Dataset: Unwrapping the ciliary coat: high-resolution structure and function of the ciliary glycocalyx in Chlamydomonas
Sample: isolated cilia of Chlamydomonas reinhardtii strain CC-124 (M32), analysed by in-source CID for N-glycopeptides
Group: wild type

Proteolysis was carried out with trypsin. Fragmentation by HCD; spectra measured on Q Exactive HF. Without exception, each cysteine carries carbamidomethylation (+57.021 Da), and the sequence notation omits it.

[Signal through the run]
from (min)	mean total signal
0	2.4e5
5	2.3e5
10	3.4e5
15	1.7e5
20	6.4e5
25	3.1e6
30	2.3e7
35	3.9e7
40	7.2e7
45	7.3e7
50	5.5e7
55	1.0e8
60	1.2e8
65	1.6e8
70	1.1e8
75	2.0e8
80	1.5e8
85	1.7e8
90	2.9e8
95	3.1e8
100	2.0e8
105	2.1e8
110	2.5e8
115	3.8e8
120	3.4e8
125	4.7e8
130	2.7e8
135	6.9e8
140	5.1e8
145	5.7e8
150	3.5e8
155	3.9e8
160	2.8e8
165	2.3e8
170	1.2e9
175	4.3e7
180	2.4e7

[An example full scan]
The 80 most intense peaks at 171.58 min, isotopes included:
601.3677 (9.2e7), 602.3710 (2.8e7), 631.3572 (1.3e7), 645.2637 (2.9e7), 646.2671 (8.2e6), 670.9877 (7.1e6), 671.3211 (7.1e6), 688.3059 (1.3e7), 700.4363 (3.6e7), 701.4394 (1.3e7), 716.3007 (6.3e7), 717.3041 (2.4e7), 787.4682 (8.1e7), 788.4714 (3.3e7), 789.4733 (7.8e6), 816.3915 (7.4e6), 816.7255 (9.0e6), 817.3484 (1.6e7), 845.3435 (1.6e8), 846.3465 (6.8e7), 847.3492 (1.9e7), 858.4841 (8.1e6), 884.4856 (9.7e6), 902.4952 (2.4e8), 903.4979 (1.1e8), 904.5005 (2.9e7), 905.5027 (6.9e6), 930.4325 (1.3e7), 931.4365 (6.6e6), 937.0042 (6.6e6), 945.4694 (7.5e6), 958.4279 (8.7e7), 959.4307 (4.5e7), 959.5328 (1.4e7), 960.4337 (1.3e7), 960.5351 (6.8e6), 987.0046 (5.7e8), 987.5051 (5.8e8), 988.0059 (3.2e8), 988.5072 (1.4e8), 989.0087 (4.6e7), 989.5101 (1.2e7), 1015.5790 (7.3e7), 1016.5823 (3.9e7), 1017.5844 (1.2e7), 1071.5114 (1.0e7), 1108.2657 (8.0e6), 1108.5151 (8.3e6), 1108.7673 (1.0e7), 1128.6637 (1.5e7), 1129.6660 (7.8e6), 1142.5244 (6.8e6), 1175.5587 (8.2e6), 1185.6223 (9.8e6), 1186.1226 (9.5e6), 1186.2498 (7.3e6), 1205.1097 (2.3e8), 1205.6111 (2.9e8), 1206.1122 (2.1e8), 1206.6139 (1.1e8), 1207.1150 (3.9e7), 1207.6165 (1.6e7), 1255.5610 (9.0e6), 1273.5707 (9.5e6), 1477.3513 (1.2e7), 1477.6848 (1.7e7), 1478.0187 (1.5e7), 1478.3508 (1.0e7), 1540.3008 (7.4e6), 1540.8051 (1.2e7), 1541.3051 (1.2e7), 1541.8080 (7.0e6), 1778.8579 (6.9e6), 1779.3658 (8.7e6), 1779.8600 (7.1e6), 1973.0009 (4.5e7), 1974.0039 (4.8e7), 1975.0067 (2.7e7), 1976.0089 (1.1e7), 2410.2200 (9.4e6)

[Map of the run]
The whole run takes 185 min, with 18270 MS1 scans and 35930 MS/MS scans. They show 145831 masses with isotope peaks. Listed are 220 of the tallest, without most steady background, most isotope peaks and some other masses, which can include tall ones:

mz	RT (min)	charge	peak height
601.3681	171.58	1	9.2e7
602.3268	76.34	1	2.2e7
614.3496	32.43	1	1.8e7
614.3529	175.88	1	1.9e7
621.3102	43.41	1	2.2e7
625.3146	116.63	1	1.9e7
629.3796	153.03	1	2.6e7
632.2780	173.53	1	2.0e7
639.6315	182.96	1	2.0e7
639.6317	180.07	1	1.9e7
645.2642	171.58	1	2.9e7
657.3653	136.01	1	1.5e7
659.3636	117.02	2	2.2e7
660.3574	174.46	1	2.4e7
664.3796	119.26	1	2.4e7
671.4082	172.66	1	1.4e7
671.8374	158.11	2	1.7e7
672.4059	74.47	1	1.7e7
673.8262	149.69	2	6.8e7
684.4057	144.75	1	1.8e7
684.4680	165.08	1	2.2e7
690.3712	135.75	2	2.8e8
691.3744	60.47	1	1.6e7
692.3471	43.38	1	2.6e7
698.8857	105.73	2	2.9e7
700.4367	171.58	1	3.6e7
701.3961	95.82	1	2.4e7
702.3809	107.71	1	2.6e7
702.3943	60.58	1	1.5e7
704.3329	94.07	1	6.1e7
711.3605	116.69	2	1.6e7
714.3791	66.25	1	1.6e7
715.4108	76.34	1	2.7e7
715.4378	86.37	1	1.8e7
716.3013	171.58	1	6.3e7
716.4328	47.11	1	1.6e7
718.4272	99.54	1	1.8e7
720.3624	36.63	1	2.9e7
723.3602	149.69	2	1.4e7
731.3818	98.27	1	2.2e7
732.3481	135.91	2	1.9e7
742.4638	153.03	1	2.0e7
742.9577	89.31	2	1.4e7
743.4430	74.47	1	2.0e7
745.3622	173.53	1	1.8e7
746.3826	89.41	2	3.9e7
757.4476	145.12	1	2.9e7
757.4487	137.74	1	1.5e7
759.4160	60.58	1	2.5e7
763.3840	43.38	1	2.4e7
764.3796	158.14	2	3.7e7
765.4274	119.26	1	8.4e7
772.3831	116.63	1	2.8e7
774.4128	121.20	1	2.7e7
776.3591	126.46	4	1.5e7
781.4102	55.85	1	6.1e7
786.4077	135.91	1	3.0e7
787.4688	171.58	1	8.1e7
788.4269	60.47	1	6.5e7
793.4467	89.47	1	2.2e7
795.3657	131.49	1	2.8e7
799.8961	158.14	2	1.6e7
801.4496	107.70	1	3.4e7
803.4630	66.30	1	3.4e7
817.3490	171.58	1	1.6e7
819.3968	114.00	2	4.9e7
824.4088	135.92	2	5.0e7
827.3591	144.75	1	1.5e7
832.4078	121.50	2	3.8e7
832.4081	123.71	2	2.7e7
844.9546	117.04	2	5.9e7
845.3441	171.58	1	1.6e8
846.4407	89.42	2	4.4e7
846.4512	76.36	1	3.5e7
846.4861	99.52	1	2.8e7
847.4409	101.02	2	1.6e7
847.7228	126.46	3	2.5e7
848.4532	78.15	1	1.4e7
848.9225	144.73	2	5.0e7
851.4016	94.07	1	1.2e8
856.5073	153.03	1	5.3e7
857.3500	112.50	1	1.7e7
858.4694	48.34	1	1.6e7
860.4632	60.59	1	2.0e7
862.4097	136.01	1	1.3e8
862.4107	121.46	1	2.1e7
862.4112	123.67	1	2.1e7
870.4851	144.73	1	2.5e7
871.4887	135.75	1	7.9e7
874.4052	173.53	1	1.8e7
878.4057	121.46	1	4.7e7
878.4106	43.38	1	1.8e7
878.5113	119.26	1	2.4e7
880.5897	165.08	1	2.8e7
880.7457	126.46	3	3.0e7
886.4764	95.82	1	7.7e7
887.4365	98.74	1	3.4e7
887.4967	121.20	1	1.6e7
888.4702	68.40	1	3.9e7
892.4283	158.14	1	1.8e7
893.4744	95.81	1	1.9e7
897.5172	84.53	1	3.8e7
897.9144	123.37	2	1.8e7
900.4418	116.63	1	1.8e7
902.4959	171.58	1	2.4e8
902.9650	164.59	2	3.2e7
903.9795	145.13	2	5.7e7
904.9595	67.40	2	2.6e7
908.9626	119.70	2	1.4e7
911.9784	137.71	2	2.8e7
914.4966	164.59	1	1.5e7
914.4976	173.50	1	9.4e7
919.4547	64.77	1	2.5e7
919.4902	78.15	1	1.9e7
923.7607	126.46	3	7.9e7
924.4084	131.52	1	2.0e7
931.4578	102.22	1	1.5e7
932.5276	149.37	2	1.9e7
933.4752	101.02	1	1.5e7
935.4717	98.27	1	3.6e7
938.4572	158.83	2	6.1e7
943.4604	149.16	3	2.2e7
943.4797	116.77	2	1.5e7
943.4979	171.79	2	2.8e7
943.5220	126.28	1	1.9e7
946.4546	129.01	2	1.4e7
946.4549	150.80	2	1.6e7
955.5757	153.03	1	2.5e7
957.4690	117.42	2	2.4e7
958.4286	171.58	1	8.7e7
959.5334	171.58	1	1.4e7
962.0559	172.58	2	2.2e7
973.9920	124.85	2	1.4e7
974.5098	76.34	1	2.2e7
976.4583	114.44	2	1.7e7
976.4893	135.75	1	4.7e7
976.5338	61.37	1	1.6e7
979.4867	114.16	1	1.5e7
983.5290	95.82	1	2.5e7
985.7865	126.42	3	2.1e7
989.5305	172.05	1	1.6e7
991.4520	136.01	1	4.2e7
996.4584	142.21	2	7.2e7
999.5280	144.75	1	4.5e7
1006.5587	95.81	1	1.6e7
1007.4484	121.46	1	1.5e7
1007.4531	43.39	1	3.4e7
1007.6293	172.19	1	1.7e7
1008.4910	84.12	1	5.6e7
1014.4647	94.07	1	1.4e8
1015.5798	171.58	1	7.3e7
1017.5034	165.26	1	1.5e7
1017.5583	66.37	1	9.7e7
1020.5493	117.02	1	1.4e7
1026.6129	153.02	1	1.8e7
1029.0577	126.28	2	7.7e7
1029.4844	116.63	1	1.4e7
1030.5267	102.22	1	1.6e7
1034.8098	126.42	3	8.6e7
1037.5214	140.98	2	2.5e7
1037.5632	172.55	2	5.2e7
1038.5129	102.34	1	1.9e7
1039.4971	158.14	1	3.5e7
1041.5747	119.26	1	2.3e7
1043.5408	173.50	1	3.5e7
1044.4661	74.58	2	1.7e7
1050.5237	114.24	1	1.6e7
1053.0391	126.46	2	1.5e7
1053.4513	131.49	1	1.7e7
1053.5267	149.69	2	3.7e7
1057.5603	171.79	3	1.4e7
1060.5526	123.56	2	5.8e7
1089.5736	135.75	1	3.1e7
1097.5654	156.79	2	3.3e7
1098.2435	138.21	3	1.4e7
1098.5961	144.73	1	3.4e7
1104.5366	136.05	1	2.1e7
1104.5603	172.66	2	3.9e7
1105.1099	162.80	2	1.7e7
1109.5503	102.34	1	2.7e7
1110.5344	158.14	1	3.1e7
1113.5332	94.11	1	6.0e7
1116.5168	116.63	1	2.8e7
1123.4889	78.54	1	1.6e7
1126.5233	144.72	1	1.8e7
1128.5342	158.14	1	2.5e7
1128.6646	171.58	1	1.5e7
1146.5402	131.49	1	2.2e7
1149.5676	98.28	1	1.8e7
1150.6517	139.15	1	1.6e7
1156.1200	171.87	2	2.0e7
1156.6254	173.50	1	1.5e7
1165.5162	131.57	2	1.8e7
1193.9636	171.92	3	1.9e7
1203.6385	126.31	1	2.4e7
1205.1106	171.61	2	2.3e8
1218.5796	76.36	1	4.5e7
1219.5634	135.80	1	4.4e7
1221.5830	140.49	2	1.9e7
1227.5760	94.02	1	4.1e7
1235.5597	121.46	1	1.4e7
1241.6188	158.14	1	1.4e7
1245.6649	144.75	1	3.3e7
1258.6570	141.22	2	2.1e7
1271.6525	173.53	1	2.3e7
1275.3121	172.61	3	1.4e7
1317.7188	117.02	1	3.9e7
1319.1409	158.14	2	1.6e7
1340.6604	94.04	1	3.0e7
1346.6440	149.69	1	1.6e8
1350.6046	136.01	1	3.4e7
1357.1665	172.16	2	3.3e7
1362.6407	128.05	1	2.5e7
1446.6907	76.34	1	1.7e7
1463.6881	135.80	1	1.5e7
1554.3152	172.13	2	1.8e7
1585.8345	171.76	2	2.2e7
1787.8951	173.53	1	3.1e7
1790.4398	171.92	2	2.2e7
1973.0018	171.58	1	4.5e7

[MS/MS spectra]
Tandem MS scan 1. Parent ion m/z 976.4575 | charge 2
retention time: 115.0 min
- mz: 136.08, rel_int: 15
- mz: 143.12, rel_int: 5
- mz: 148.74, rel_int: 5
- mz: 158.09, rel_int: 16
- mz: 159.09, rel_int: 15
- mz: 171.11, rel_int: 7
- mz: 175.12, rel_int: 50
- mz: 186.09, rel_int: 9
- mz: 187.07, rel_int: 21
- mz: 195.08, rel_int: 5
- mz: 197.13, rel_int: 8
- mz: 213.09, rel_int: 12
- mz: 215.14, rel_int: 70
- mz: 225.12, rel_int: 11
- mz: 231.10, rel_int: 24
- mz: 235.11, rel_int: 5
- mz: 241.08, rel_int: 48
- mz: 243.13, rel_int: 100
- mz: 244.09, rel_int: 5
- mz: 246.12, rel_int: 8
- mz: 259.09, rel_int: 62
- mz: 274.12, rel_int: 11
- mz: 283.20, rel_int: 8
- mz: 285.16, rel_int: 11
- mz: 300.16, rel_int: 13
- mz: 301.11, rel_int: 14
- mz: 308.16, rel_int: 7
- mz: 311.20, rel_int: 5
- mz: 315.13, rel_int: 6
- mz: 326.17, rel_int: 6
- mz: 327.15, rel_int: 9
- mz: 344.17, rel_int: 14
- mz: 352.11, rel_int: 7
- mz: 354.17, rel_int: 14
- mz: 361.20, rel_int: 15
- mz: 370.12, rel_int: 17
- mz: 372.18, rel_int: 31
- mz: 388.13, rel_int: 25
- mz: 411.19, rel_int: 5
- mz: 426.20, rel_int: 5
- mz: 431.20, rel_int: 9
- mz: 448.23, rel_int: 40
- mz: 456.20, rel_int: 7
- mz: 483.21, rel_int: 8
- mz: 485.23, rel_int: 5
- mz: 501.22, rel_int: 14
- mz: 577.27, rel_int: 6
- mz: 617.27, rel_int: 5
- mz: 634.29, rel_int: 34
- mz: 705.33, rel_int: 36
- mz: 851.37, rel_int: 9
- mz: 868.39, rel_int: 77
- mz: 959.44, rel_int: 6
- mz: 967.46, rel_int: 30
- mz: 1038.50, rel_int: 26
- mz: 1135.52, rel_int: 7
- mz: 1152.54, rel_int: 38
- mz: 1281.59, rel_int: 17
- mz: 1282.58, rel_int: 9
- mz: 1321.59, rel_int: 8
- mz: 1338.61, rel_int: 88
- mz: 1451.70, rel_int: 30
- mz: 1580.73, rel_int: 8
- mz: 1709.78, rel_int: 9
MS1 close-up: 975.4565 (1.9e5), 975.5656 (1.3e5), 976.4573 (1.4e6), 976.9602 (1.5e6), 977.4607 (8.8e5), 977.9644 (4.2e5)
Candidate peptides:
- IEEELGENAVYAGESWR, very high, 99%
Matched peaks: 136.08 [immonium Y]; 143.12 [int(LG-CO)]; 158.09 [y1-NH3]; 159.09 [immonium W]; 171.11 [int(LG)]; 175.12 [y1]; 186.09 [int(NA)]; 187.07 [int(GE)]; 215.14 [a2]; 225.12 [b2-H2O]; 231.10 [int(EE-CO)]; 235.11 [int(YA)]; 241.08 [int(EE-H2O)]; 243.13 [b2]; 244.09 [int(EN)]; 246.12 [int(SW-CO)]; 259.09 [int(EE)]; 274.12 [int(SW)]; 285.16 [int(NAV)]; 300.16 [int(ELG)]; 301.11 [int(GEN)]; 315.13 [int(ENA)]; 344.17 [y2-NH3]; 354.17 [b3-H2O]; 361.20 [y2]; 370.12 [int(EEE-H2O)]; 388.13 [int(EEE)]; 431.20 [y3-NH3]; 448.23 [y3]; 483.21 [b4-H2O]; 501.22 [b4]; 577.27 [y4]; 617.27 [y5-NH3]; 634.29 [y5]; 705.33 [y6]; 851.37 [y7-NH3]; 868.39 [y7]; 967.46 [y8]; 1038.50 [y9]; 1135.52 [y10-NH3]; 1152.54 [y10]; 1281.59 [y11]; 1321.59 [y12-NH3]; 1338.61 [y12]; 1451.70 [y13]; 1580.73 [y14]; 1709.78 [y15]

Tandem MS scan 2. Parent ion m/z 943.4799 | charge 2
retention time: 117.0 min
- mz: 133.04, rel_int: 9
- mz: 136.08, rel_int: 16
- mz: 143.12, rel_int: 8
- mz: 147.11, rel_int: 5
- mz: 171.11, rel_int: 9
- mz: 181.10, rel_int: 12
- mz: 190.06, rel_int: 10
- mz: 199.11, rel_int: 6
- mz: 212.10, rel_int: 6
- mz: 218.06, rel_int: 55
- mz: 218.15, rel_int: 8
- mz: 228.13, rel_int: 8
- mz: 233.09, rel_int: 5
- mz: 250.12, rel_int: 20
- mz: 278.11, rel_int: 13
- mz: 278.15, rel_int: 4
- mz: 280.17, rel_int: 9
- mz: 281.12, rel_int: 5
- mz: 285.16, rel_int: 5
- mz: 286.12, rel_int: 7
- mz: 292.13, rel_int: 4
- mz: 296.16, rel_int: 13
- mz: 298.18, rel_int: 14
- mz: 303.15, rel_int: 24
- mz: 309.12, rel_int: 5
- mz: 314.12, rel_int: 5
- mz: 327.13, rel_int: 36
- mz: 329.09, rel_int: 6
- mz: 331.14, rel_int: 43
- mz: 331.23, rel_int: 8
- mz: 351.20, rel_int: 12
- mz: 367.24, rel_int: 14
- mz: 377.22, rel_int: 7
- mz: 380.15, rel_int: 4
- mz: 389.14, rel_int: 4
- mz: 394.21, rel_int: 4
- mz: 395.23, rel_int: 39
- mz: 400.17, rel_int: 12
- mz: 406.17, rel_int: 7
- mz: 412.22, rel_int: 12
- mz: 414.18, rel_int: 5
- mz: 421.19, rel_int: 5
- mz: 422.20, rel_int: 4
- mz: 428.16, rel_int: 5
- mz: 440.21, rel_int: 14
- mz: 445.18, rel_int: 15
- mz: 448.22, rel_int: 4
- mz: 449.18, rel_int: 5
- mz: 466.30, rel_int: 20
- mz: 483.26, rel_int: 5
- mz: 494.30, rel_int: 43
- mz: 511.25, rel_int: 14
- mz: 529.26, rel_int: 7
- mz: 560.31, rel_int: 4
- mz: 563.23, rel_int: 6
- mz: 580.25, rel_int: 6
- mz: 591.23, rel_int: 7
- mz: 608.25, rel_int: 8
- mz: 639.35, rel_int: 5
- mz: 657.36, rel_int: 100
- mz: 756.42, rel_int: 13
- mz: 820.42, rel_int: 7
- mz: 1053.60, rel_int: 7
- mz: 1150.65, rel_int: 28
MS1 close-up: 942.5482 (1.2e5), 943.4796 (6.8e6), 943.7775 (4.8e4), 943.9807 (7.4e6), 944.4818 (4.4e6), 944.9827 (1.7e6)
Candidate peptides:
- CGINYQPPTVVPGGDLAK, very high, 99%
Matched peaks: 133.04 [a1]; 136.08 [immonium Y]; 143.12 [int(GI-CO)]; 147.11 [y1]; 171.11 [int(GI)]; 181.10 [int(PT-H2O)]; 190.06 [a2]; 199.11 [int(PT)]; 212.10 [int(PGG)]; 218.06 [b2]; 218.15 [y2]; 228.13 [int(IN)]; 250.12 [int(NY-CO)]; 278.11 [int(NY)]; 278.15 [int(PPT-H2O)]; 280.17 [int(PTV-H2O)]; 285.16 [int(GIN)]; 292.13 [int(YQ)]; 296.16 [int(PPT)]; 298.18 [int(PTV)]; 303.15 [a3]; 327.13 [int(PGGD)]; 331.14 [b3]; 331.23 [y3]; 395.23 [int(PPTV)]; 406.17 [int(NYQ)]; 428.16 [b4-NH3]; 440.21 [int(PGGDL)]; 445.18 [b4]; 448.22 [int(GINY)]; 494.30 [int(PPTVV)]; 511.25 [int(PGGDLA)]; 560.31 [y6]; 580.25 [a5]; 591.23 [b5-NH3]; 608.25 [b5]; 639.35 [y7-H2O]; 657.36 [y7]; 756.42 [y8]; 1053.60 [y11]; 1150.65 [y12]

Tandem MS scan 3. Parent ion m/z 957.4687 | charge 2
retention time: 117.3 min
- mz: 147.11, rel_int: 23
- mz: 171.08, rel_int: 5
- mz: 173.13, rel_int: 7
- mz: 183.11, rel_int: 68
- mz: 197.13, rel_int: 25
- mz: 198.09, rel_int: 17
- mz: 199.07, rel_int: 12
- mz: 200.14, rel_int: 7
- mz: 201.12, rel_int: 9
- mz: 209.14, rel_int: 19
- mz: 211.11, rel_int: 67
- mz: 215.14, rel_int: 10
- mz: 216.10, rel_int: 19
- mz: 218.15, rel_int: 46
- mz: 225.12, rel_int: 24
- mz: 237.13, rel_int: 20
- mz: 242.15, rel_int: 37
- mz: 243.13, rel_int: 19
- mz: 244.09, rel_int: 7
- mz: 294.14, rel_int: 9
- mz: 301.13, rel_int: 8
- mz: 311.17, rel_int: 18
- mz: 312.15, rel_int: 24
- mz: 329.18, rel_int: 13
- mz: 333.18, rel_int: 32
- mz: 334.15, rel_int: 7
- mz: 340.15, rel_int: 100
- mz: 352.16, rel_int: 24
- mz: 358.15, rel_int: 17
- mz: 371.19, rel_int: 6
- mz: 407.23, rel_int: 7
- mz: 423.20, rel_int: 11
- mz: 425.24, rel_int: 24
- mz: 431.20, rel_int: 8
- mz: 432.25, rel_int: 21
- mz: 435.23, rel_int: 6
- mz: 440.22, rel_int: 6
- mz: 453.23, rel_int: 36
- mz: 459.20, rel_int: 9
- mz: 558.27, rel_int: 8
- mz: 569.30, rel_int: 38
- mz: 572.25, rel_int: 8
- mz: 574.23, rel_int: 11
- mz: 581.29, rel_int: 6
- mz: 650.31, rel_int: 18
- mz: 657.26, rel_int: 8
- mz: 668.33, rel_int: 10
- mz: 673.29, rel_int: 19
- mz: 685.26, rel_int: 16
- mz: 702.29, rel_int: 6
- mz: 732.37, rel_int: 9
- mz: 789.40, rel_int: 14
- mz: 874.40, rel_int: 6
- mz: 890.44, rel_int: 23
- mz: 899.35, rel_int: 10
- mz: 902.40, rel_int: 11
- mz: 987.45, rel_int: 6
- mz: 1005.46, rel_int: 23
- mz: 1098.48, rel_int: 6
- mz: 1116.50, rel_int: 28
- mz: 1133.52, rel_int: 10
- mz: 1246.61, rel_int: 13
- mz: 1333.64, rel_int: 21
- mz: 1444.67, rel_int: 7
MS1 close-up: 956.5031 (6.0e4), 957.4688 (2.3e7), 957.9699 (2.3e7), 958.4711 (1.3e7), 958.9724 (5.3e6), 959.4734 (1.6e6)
Candidate peptides:
- [Gln->pyro-Glu]-QVELQSLQDTGYHVDAK, very high, 99%
Matched peaks: 147.11 [y1]; 183.11 [a2]; 198.09 [int(QS-H2O)]; 200.14 [y2-H2O]; 201.12 [y2-NH3]; 209.14 [int(HV-CO)]; 211.11 [b2]; 215.14 [int(EL-CO)]; 216.10 [int(QS)]; 218.15 [y2]; 225.12 [int(EL-H2O)]; 237.13 [int(HV)]; 242.15 [int(LQ)]; 243.13 [int(EL)]; 244.09 [int(QD)]; 301.13 [int(YH)]; 311.17 [int(LQS-H2O)]; 312.15 [a3]; 329.18 [int(LQS)]; 333.18 [y3]; 340.15 [b3]; 352.16 [int(HVD)]; 358.15 [int(GYH)]; 371.19 [int(ELQ)]; 423.20 [int(HVDA)]; 425.24 [a4]; 432.25 [y4]; 435.23 [b4-H2O]; 453.23 [b4]; 459.20 [int(TGYH)]; 569.30 [y5]; 581.29 [b5]; 650.31 [b6-H2O]; 668.33 [b6]; 732.37 [y6]; 890.44 [y8]; 987.45 [y9-H2O]; 1005.46 [y9]; 1116.50 [y10-NH3]; 1133.52 [y10]; 1246.61 [y11]; 1333.64 [y12]; 1444.67 [y13-NH3]

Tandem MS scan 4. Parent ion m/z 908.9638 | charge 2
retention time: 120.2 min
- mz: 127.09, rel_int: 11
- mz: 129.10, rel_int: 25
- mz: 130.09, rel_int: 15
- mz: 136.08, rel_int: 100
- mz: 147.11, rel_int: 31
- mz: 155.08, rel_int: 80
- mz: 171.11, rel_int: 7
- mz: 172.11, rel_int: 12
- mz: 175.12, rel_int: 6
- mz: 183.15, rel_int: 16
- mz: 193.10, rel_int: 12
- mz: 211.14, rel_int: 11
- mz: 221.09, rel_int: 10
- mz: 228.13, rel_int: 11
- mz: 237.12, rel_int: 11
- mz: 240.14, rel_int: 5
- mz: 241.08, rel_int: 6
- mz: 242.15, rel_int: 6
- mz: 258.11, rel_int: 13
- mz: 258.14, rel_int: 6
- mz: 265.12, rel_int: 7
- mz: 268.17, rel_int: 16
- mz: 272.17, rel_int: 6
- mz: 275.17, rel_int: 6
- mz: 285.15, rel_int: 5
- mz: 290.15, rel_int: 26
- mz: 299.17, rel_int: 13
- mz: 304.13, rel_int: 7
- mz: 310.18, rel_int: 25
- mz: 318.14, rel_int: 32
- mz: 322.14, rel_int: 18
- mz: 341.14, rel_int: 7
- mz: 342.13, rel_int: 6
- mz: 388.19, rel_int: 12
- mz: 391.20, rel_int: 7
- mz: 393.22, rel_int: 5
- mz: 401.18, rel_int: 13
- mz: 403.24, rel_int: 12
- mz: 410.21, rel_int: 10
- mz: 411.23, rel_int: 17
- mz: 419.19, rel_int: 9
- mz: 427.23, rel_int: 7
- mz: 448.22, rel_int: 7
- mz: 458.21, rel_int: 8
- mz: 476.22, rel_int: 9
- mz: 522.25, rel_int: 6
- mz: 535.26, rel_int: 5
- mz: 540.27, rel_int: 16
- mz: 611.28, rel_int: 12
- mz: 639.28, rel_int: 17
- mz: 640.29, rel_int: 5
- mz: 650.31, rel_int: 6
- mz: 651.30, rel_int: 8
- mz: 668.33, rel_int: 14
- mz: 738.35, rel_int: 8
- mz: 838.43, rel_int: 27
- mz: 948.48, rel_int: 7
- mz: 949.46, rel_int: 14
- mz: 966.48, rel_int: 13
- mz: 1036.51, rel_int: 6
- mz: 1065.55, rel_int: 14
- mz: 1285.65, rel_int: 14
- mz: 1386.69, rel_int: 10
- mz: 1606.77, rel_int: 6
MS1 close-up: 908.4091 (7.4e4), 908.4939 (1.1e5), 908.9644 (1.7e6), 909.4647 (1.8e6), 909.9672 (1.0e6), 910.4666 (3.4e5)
Candidate peptides:
- IPGYTGYVQGLQETYK, very high, 99%
Matched peaks: 127.09 [int(PG-CO)]; 129.10 [y1-H2O]; 130.09 [y1-NH3]; 136.08 [immonium Y]; 147.11 [y1]; 155.08 [int(PG)]; 171.11 [int(GL)]; 183.15 [a2]; 193.10 [int(GY-CO)]; 211.14 [b2]; 221.09 [int(GY)]; 228.13 [int(VQ)]; 237.12 [int(YT-CO)]; 242.15 [int(LQ)]; 258.11 [int(QE)]; 265.12 [int(YT)]; 268.17 [b3]; 285.15 [int(VQG)]; 299.17 [int(QGL)]; 304.13 [int(GYT-H2O)]; 310.18 [y2]; 318.14 [int(PGY)]; 322.14 [int(GYT)]; 391.20 [int(YVQ)]; 393.22 [y3-H2O]; 411.23 [y3]; 419.19 [int(PGYT)]; 427.23 [int(QGLQ)]; 448.22 [int(GYVQ)]; 476.22 [int(PGYTG)]; 522.25 [y4-H2O]; 540.27 [y4]; 639.28 [int(PGYTGY)]; 650.31 [y5-H2O]; 651.30 [y5-NH3]; 668.33 [y5]; 838.43 [y7]; 948.48 [y8-H2O]; 949.46 [y8-NH3]; 966.48 [y8]; 1036.51 [b10]; 1065.55 [y9]; 1285.65 [y11]; 1386.69 [y12]; 1606.77 [y14]

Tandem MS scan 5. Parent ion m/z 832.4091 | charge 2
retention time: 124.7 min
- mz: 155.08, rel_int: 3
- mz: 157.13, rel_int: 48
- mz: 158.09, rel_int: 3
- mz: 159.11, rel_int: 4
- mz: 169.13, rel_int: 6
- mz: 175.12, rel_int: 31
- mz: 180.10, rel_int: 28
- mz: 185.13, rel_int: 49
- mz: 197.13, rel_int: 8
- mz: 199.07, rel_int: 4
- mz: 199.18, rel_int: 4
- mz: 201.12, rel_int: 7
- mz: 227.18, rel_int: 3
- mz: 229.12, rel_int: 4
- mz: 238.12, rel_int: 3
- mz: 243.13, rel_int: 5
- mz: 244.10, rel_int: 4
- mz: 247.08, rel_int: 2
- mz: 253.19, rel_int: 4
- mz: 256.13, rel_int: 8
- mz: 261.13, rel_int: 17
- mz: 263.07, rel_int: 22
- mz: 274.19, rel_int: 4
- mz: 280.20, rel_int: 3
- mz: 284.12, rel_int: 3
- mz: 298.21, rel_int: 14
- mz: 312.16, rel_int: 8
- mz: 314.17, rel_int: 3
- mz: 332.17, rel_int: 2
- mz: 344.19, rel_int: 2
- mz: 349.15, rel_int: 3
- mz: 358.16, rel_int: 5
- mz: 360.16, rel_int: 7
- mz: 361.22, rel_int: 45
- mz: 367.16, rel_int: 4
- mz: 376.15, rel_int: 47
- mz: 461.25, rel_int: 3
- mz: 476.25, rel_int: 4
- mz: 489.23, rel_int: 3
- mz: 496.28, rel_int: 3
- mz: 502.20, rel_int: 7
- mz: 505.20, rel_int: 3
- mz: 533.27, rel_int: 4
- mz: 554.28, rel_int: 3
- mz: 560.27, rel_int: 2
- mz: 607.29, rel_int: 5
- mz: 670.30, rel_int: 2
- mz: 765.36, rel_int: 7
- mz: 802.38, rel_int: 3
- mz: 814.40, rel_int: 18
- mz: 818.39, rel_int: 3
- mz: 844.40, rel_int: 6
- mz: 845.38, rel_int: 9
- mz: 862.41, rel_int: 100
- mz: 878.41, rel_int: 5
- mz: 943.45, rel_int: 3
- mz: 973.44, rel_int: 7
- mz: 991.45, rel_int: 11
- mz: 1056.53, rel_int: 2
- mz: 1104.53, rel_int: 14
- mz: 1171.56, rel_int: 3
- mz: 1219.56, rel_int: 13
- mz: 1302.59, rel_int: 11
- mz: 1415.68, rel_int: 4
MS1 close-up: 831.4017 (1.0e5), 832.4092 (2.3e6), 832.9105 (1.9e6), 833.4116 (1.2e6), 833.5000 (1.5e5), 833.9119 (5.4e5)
Candidate peptides:
- AILM[Oxidation]DLEPGTMDSVR, very high, 99%
Matched peaks: 155.08 [int(PG)]; 157.13 [a2]; 158.09 [y1-NH3]; 175.12 [y1]; 185.13 [b2]; 199.18 [int(IL-CO)]; 201.12 [int(DL-CO)]; 227.18 [int(IL)]; 229.12 [int(DL)]; 238.12 [int(PGT-H2O)]; 243.13 [int(LE)]; 247.08 [int(MD)]; 256.13 [int(PGT)]; 261.13 [int(LM[Oxidation])]; 263.07 [int(M[Oxidation]D)]; 274.19 [y2]; 280.20 [b3-H2O]; 284.12 [int(EPG)]; 298.21 [b3]; 344.19 [y3-NH3]; 361.22 [y3]; 376.15 [int(LM[Oxidation]D)]; 476.25 [y4]; 496.28 [b5-CH4SO]; 502.20 [int(PGTMD)]; 560.27 [b5]; 607.29 [y5]; 765.36 [y7]; 844.40 [y8-H2O]; 845.38 [y8-NH3]; 862.41 [y8]; 973.44 [y9-H2O]; 991.45 [y9]; 1104.53 [y10]; 1219.56 [y11]; 1415.68 [y13-CH4SO]

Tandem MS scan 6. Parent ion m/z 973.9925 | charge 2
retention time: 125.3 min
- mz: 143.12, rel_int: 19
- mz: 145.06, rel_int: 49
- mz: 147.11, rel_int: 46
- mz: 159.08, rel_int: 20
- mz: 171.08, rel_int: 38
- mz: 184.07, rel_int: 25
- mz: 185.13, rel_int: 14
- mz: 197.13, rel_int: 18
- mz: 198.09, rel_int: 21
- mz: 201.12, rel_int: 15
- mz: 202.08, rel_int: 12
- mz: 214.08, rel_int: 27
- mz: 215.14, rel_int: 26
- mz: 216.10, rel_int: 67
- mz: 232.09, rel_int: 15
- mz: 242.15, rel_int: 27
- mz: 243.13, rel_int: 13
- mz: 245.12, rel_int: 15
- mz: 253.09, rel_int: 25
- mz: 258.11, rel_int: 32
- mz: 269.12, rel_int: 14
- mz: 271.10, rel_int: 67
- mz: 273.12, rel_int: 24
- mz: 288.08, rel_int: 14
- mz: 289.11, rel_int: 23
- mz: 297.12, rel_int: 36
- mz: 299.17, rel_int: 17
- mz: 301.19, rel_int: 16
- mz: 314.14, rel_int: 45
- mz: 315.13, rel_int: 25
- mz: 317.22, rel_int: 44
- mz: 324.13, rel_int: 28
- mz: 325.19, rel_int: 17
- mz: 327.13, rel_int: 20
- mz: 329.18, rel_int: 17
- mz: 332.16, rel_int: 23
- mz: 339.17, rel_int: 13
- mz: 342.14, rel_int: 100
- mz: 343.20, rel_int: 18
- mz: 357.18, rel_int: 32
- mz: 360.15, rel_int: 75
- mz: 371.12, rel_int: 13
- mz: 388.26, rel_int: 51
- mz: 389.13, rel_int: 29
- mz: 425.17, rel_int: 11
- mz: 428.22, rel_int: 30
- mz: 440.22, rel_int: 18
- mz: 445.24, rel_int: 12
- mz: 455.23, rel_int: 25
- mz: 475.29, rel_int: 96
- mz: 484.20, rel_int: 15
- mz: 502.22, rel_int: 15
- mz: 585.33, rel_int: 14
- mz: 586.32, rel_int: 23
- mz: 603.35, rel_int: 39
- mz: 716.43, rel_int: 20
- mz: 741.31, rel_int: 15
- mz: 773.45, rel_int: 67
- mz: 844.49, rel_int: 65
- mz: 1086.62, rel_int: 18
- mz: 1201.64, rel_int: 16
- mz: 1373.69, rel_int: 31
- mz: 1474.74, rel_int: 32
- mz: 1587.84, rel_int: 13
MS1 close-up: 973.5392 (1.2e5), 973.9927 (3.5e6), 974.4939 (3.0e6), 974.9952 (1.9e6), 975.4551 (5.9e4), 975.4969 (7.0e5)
Candidate peptides:
- SGSGALTGDDLEAGLQSAGLK, very high, 99%
Matched peaks: 145.06 [b2]; 147.11 [y1]; 159.08 [int(TG)]; 184.07 [int(GSG-H2O)]; 185.13 [int(AL)]; 197.13 [int(LT-H2O)]; 198.09 [int(QS-H2O)]; 202.08 [int(GSG)]; 214.08 [b3-H2O]; 215.14 [int(LT)]; 216.10 [int(QS)]; 232.09 [b3]; 242.15 [int(LQ)]; 243.13 [int(LE)]; 258.11 [int(EAG)]; 271.10 [b4-H2O]; 273.12 [int(GSGA)]; 288.08 [int(GDD)]; 289.11 [b4]; 299.17 [int(GLQ)]; 317.22 [y3]; 329.18 [int(LQS)]; 332.16 [a5]; 342.14 [b5-H2O]; 343.20 [int(GALT)]; 360.15 [b5]; 388.26 [y4]; 389.13 [int(TGDD)]; 455.23 [b6-H2O]; 475.29 [y5]; 585.33 [y6-H2O]; 586.32 [y6-NH3]; 603.35 [y6]; 716.43 [y7]; 773.45 [y8]; 844.49 [y9]; 1086.62 [y11]; 1201.64 [y12]; 1373.69 [y14]; 1474.74 [y15]

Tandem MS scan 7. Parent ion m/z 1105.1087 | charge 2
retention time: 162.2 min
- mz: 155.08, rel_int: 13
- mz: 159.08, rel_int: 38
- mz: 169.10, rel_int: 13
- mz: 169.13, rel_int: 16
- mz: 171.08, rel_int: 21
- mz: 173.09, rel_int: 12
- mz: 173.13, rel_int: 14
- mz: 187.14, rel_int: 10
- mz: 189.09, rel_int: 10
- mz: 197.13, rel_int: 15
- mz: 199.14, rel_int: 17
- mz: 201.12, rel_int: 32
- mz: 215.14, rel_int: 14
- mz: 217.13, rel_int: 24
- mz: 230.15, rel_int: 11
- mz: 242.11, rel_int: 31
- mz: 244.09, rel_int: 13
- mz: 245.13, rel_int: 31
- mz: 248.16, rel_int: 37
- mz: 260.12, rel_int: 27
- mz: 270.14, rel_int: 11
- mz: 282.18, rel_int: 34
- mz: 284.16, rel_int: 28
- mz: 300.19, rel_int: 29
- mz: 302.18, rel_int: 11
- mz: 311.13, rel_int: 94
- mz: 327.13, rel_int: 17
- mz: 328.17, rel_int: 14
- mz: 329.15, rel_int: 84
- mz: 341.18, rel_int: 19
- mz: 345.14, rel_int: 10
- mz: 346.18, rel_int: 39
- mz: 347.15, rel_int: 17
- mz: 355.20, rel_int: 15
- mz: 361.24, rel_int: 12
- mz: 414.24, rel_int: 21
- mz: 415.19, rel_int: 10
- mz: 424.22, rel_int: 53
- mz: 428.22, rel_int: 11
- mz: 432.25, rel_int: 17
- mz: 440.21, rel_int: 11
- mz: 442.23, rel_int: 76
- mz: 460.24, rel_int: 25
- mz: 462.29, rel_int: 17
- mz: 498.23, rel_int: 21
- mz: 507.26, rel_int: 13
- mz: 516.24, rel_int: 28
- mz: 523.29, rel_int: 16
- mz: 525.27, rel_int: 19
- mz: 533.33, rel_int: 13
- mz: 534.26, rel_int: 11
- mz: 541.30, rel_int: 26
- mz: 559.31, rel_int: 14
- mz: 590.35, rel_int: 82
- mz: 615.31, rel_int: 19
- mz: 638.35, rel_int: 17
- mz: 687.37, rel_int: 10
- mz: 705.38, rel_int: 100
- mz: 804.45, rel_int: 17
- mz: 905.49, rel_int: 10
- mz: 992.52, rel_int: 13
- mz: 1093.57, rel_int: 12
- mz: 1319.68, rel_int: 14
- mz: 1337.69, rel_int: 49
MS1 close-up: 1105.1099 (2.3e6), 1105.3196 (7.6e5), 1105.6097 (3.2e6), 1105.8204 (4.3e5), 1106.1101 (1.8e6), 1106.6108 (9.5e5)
Candidate peptides:
- SATSIVVTLPFTSTVN[Deamidated]GATLTK, very high, 99%
Matched peaks: 155.08 [int(AT-H2O)]; 159.08 [b2]; 171.08 [int(TS-H2O)]; 173.09 [int(AT)]; 173.13 [int(SI-CO)]; 187.14 [int(TL-CO)]; 189.09 [int(TS)]; 197.13 [int(TL-H2O)]; 199.14 [int(VV)]; 201.12 [int(SI)]; 215.14 [int(TL)]; 217.13 [int(PF-CO)]; 230.15 [y2-H2O]; 242.11 [b3-H2O]; 244.09 [int(N[Deamidated]GA)]; 245.13 [int(PF)]; 248.16 [y2]; 260.12 [b3]; 282.18 [int(SIV-H2O)]; 300.19 [int(SIV)]; 328.17 [int(PFT-H2O)]; 329.15 [b4-H2O]; 345.14 [int(N[Deamidated]GAT)]; 346.18 [int(PFT)]; 347.15 [b4]; 361.24 [y3]; 432.25 [a5]; 442.23 [b5-H2O]; 460.24 [b5]; 462.29 [y4]; 533.33 [y5]; 541.30 [b6-H2O]; 559.31 [b6]; 590.35 [y6]; 687.37 [y7-H2O]; 705.38 [y7]; 804.45 [y8]; 905.49 [y9]; 992.52 [y10]; 1093.57 [y11]; 1319.68 [y13-H2O]; 1337.69 [y13]

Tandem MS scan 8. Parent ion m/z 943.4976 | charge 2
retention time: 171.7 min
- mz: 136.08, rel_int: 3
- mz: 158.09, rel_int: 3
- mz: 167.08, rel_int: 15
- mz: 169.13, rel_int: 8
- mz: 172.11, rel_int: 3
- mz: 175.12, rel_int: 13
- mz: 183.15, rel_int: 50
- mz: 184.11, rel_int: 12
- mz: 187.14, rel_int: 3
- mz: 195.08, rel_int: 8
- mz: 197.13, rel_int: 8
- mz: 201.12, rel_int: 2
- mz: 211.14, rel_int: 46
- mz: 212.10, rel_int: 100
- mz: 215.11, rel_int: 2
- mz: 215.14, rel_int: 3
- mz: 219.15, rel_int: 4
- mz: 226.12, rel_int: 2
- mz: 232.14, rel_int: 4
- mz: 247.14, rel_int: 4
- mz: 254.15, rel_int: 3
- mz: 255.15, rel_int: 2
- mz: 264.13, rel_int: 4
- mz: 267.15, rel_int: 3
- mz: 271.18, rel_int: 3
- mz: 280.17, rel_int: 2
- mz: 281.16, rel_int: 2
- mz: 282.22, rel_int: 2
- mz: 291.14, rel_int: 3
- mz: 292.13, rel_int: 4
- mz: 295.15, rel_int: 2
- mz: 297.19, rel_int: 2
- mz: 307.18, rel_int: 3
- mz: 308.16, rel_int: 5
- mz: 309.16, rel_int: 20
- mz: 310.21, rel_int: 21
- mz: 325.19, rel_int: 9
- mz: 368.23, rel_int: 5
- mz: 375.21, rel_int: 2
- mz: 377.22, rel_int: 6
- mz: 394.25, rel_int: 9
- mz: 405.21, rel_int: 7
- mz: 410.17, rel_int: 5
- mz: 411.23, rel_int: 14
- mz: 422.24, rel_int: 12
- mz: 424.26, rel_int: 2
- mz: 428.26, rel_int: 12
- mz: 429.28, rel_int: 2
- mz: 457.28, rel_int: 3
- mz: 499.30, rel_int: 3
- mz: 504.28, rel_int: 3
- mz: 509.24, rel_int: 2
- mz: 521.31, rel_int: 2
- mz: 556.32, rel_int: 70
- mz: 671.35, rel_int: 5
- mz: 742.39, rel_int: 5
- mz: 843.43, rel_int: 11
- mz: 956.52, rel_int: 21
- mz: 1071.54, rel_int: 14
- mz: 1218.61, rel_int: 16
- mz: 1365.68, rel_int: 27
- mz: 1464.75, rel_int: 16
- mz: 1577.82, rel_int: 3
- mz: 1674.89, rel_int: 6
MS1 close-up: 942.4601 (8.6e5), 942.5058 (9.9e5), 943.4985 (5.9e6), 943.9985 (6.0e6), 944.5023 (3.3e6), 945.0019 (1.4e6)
Candidate peptides:
- PNPIVFFDITADGAPVGR, very high, 98%
Matched peaks: 158.09 [y1-NH3]; 169.13 [int(PV-CO)]; 175.12 [y1]; 183.15 [int(PI-CO)]; 184.11 [a2]; 195.08 [b2-NH3]; 197.13 [int(PV)]; 211.14 [int(PI)]; 212.10 [b2]; 215.11 [y2-NH3]; 219.15 [int(VF-CO)]; 226.12 [int(GAP)]; 232.14 [y2]; 247.14 [int(VF)]; 254.15 [int(PVG)]; 267.15 [int(FF-CO)]; 281.16 [a3]; 291.14 [b3-H2O]; 292.13 [b3-NH3]; 295.15 [int(FF)]; 309.16 [b3]; 310.21 [int(PIV)]; 325.19 [int(NPI)]; 394.25 [a4]; 405.21 [b4-NH3]; 410.17 [int(FFD)]; 411.23 [y4-NH3]; 422.24 [b4]; 424.26 [int(NPIV)]; 428.26 [y4]; 457.28 [int(PIVF)]; 499.30 [y5]; 504.28 [b5-NH3]; 521.31 [b5]; 556.32 [y6]; 671.35 [y7]; 742.39 [y8]; 843.43 [y9]; 956.52 [y10]; 1071.54 [y11]; 1218.61 [y12]; 1365.68 [y13]; 1464.75 [y14]; 1577.82 [y15]; 1674.89 [y16]

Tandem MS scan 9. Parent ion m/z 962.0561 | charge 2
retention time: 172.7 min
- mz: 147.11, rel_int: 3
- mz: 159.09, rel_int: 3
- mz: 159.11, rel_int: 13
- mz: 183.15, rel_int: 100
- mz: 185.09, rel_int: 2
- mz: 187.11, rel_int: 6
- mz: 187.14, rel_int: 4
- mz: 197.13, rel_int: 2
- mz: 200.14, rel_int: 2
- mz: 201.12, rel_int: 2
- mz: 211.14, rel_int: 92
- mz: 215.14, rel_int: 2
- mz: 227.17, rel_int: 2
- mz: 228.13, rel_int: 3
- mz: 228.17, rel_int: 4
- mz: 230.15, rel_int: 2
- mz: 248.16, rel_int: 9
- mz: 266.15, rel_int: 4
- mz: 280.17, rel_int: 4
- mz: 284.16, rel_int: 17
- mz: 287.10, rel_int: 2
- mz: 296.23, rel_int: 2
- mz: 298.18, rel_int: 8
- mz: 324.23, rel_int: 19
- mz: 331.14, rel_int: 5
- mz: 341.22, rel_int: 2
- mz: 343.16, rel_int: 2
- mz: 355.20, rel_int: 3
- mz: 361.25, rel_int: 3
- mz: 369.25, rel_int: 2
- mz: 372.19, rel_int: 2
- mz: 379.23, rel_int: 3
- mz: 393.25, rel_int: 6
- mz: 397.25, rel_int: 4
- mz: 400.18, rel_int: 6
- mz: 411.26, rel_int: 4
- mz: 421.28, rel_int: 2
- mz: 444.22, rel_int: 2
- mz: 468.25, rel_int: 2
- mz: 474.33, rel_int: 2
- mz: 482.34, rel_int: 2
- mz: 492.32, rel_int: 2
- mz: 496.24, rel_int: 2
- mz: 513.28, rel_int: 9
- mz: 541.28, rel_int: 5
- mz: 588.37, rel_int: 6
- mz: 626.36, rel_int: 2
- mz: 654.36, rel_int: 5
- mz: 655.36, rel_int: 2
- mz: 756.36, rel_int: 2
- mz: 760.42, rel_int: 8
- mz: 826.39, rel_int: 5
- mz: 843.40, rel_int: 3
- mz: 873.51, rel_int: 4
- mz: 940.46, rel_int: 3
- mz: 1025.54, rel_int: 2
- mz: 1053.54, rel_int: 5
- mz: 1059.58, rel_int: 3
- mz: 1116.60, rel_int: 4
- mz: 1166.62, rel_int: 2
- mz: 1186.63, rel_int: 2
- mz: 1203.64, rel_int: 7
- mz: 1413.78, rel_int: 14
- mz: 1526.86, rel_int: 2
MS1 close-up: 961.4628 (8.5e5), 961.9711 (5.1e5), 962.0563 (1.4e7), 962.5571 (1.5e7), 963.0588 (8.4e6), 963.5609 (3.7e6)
Candidate peptides:
- SVPILPISGWLGDNLITK, very high, 99%
Matched peaks: 147.11 [y1]; 159.09 [immonium W]; 159.11 [a2]; 187.11 [b2]; 230.15 [y2-H2O]; 248.16 [y2]; 266.15 [b3-H2O]; 280.17 [int(PIS-H2O)]; 284.16 [b3]; 287.10 [int(GDN)]; 298.18 [int(PIS)]; 324.23 [int(PIL)]; 331.14 [int(SGW)]; 341.22 [int(NLI)]; 343.16 [int(DNL)]; 355.20 [int(PISG)]; 361.25 [y3]; 369.25 [a4]; 379.23 [b4-H2O]; 397.25 [b4]; 400.18 [int(LGDN)]; 411.26 [int(LPIS)]; 421.28 [int(PILP)]; 444.22 [int(ISGW)]; 474.33 [y4]; 492.32 [b5-H2O]; 541.28 [int(PISGW)]; 588.37 [y5]; 654.36 [int(PISGWL)]; 760.42 [y7]; 873.51 [y8]; 1059.58 [y9]; 1116.60 [y10]; 1203.64 [y11]; 1413.78 [y13]; 1526.86 [y14]

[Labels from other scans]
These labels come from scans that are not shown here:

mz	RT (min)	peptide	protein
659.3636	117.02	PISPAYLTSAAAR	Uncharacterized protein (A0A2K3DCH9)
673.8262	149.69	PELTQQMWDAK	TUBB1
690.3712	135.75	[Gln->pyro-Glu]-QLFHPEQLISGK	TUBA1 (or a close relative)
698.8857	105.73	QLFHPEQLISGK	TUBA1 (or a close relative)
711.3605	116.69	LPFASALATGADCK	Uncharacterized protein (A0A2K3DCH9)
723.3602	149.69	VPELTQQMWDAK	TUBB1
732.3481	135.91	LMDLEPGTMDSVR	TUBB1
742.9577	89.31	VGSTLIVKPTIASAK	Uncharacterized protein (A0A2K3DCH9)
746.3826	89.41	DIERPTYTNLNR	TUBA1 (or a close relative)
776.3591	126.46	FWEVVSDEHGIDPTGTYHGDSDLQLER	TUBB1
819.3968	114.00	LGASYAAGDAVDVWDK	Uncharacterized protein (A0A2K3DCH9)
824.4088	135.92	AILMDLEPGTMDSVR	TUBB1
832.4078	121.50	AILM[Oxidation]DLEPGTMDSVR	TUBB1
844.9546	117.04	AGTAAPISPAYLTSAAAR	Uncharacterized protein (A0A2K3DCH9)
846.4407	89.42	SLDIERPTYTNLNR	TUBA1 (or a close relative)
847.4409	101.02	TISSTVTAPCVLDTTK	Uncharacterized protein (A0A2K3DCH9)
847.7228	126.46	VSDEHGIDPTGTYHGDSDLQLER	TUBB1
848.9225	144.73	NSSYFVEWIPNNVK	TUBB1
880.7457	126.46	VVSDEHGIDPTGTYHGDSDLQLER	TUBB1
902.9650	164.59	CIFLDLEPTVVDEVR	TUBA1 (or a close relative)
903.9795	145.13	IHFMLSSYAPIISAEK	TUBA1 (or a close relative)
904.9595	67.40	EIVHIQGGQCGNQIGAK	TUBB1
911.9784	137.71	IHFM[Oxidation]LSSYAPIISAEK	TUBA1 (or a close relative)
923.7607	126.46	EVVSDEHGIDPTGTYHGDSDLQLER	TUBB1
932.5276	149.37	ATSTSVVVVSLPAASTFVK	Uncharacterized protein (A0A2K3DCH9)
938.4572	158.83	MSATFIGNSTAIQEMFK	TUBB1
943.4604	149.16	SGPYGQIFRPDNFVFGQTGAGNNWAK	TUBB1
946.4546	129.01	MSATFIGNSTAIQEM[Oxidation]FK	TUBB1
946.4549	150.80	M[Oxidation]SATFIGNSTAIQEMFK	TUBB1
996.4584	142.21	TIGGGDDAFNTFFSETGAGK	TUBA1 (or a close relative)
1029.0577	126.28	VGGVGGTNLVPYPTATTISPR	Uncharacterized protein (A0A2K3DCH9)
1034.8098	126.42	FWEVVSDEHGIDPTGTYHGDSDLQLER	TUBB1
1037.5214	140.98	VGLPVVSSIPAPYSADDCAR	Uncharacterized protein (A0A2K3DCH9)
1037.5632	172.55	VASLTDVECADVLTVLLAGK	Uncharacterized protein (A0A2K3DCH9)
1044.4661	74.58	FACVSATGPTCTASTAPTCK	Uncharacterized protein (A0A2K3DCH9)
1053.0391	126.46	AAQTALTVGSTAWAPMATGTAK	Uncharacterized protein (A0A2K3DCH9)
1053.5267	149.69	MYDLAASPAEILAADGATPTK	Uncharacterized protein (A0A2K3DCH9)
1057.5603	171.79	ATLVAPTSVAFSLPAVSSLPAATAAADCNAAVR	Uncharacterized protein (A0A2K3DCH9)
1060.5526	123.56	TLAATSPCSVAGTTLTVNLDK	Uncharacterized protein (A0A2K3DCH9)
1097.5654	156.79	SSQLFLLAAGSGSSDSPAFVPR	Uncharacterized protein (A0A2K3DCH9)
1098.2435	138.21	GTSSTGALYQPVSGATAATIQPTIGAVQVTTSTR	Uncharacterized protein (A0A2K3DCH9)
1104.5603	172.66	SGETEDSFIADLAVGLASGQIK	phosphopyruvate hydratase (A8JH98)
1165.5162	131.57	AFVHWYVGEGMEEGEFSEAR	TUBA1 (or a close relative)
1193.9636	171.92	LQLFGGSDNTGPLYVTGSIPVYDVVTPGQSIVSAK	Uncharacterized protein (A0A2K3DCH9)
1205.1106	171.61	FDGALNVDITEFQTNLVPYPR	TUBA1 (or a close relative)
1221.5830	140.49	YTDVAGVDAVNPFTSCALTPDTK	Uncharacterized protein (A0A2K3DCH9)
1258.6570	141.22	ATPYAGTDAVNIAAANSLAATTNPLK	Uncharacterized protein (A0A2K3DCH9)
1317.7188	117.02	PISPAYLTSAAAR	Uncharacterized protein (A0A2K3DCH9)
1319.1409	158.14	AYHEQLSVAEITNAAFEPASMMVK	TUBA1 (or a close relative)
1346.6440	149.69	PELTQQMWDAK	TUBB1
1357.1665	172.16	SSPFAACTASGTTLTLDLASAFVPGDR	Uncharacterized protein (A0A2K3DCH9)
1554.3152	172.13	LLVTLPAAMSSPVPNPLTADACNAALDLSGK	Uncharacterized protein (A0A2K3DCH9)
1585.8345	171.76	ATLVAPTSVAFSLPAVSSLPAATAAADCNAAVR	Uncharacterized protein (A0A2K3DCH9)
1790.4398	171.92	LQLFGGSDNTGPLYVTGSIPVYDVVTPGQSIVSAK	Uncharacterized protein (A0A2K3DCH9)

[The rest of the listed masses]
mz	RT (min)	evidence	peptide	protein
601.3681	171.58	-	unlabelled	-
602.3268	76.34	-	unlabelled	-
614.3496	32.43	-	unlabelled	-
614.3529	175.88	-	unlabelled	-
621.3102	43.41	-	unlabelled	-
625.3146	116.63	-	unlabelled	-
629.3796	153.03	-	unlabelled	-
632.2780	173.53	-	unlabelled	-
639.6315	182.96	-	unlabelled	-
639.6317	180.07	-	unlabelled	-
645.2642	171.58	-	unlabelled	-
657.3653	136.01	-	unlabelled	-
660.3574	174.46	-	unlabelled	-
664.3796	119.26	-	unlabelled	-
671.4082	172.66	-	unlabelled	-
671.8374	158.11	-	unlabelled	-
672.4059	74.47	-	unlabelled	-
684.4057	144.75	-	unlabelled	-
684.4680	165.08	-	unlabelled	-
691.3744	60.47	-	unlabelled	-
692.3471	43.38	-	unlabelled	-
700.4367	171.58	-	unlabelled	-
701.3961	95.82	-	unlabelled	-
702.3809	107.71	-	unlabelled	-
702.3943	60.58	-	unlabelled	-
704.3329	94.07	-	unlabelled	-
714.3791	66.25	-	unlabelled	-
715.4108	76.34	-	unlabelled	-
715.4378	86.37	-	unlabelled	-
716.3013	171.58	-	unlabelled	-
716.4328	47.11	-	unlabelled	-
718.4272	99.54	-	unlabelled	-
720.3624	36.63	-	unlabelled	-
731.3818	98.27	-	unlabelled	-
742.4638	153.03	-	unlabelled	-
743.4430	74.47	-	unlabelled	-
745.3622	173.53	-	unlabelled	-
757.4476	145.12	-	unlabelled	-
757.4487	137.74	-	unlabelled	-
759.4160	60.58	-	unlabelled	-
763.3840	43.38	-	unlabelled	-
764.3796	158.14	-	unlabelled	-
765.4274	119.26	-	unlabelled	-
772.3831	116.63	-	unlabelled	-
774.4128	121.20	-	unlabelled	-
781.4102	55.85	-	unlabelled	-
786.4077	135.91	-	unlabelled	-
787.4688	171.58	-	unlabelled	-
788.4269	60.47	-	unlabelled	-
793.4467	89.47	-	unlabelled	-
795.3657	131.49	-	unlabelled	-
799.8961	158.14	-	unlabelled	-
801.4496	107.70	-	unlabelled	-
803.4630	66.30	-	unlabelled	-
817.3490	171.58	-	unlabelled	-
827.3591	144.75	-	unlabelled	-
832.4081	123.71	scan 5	AILM[Oxidation]DLEPGTMDSVR	TUBB1
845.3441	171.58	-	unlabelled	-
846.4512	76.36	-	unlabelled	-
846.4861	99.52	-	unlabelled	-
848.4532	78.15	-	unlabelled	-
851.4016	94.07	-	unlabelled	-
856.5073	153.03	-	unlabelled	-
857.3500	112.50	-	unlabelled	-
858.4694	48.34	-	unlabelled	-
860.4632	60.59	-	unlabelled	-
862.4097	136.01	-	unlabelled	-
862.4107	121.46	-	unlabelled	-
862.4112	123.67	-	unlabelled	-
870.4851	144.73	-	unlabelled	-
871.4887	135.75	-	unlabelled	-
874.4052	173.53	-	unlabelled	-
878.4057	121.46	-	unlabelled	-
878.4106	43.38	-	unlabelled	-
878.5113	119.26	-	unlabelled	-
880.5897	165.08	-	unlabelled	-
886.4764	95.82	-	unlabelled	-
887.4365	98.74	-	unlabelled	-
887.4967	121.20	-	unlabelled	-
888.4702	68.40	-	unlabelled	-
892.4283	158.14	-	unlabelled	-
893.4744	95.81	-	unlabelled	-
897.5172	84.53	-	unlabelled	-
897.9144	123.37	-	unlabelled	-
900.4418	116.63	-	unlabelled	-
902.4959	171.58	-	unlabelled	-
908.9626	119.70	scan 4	IPGYTGYVQGLQETYK	EF-hand domain-containing protein (A8I1S7)
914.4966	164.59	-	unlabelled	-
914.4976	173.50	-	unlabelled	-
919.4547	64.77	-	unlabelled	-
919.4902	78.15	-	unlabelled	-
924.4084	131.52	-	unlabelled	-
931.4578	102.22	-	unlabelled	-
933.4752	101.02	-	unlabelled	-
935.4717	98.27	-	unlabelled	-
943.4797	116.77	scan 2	CGINYQPPTVVPGGDLAK	TUBA1
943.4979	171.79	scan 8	PNPIVFFDITADGAPVGR	cyp1
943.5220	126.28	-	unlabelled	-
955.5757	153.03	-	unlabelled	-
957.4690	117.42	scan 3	[Gln->pyro-Glu]-QVELQSLQDTGYHVDAK	Fungal lipase-type domain-containing protein (A0A2K3DE56)
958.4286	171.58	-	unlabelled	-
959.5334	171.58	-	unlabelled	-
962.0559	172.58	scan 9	SVPILPISGWLGDNLITK	Elongation factor Tu, chloroplastic (A0A2K3D3E1)
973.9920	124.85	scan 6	SGSGALTGDDLEAGLQSAGLK	RIB72 protein (Q8LKK4)
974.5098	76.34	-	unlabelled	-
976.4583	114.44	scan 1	IEEELGENAVYAGESWR	phosphopyruvate hydratase (A8JH98)
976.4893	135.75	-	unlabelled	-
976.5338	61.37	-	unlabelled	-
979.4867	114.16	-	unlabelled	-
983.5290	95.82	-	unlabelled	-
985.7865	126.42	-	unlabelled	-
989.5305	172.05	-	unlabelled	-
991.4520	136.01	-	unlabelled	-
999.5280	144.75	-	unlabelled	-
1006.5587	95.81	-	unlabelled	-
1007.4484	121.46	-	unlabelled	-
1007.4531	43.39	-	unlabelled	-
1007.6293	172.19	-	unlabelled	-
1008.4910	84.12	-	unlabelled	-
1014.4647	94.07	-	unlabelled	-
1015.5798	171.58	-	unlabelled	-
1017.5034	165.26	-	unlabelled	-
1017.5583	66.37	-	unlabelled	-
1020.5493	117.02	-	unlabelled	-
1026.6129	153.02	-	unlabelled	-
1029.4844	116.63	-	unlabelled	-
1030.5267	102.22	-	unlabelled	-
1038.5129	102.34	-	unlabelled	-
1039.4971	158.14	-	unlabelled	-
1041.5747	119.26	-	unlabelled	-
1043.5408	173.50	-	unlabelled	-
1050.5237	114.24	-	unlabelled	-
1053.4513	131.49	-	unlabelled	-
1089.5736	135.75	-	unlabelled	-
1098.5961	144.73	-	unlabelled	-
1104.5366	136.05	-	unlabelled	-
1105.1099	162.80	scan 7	SATSIVVTLPFTSTVN[Deamidated]GATLTK	Uncharacterized protein (A0A2K3DCH9)
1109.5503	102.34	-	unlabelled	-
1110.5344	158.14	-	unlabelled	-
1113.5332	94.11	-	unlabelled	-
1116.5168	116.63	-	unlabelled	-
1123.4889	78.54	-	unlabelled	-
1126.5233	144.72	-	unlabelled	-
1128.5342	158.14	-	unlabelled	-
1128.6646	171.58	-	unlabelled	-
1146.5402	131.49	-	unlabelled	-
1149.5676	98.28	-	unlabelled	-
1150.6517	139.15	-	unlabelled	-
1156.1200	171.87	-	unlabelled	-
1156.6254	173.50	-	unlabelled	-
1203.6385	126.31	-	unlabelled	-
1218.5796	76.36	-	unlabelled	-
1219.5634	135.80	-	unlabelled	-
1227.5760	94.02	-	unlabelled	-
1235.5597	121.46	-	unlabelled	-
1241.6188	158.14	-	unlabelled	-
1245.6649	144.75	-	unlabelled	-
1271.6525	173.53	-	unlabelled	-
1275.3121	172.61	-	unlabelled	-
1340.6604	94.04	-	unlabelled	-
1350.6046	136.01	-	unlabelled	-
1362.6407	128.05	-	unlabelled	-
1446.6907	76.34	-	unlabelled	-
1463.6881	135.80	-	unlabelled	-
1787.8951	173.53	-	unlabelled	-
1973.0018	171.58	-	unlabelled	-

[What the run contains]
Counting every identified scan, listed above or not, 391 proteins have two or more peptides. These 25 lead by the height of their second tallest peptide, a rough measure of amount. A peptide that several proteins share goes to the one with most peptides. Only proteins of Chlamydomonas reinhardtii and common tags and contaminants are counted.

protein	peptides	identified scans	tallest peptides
Tubulin alpha-1 chain (TUBA1, P09204)	64	262	3.0e8 2.8e8 7.2e7
Tubulin beta-1/beta-2 chain (TUBB1, P04690)	64	284	5.7e8 8.6e7 7.9e7
Uncharacterized protein (CHLRE_09g392867v5, A0A2K3DCH9)	197	376	7.7e7 5.9e7 5.8e7
phosphopyruvate hydratase (CHLRE_12g513200v5, A8JH98)	24	53	3.9e7 1.7e7 8.6e6
Fungal lipase-type domain-containing protein (CHLRE_09g390615v5, A0A2K3DE56)	28	50	2.4e7 1.1e7 1.0e7
Flagellar associated protein (CHLRE_02g081050v5, A0A2K3E0J7)	15	25	9.8e6 9.2e6 4.4e6
Elongation factor Tu, chloroplastic (CHLRE_12g498600v5, A0A2K3D3E1)	21	33	2.2e7 8.5e6 8.4e6
RIB72 protein (CHLRE_02g091700v5, Q8LKK4)	29	54	1.4e7 8.2e6 7.8e6
Tyrosine-protein kinase ephrin type A/B receptor-like domain-containing protein (CHLRE_16g650600v5, A8J9H7)	27	41	8.2e6 6.6e6 5.2e6
Phototropin (PHOT, Q8LPD9)	9	18	7.3e6 6.5e6 5.4e6
Flagellar associated protein (CHLRE_14g614850v5, A0A2K3CXH6)	43	60	6.2e6 5.9e6 4.9e6
FAS1 domain-containing protein (CHLRE_09g394200v5, A0A2K3DDA0)	18	22	9.0e6 5.7e6 3.0e6
Dynein alpha chain, flagellar outer arm (ODA11, Q39610)	80	113	8.1e6 4.9e6 4.0e6
Dynein gamma chain, flagellar outer arm (ODA2, Q39575)	64	96	6.5e6 4.4e6 3.7e6
isocitrate lyase (CHLRE_06g282800v5, A8J244)	23	41	5.5e6 4.3e6 3.2e6
Uncharacterized protein (CHLRE_12g531800v5, A8IVW2)	14	24	5.0e6 4.2e6 4.0e6
Nucleoside diphosphate kinase (CHLRE_16g650550v5, A8J9H8)	4	9	5.8e6 3.8e6 1.9e6
Dynein beta chain, flagellar outer arm (ODA4, Q39565)	62	91	6.7e6 3.7e6 3.0e6
Cilia- and flagella-associated protein 52 (CFAP52, A8ILK1)	24	38	1.2e7 3.7e6 3.4e6
Radial spoke head protein 9 homolog (RSP9, Q27YU5)	8	13	1.0e7 3.7e6 8.4e5
Sperm-associated antigen 6 (CHLRE_09g394251v5, A0A2K3DEG1)	13	20	4.4e6 3.6e6 2.6e6
EF-hand domain-containing protein (CHLRE_07g347050v5, A0A2K3DL29)	10	15	4.2e6 3.6e6 2.9e6
Uncharacterized protein (CHLRE_06g261900v5, A8HXB8)	8	11	5.7e6 3.5e6 2.1e6
Calcium-transporting ATPase (CHLRE_02g145100v5, A0A2K3E3U6)	22	35	3.7e6 3.4e6 2.4e6
Cell wall glycoprotein GP2 (gp2, A1KR25)	15	26	9.0e6 3.4e6 2.3e6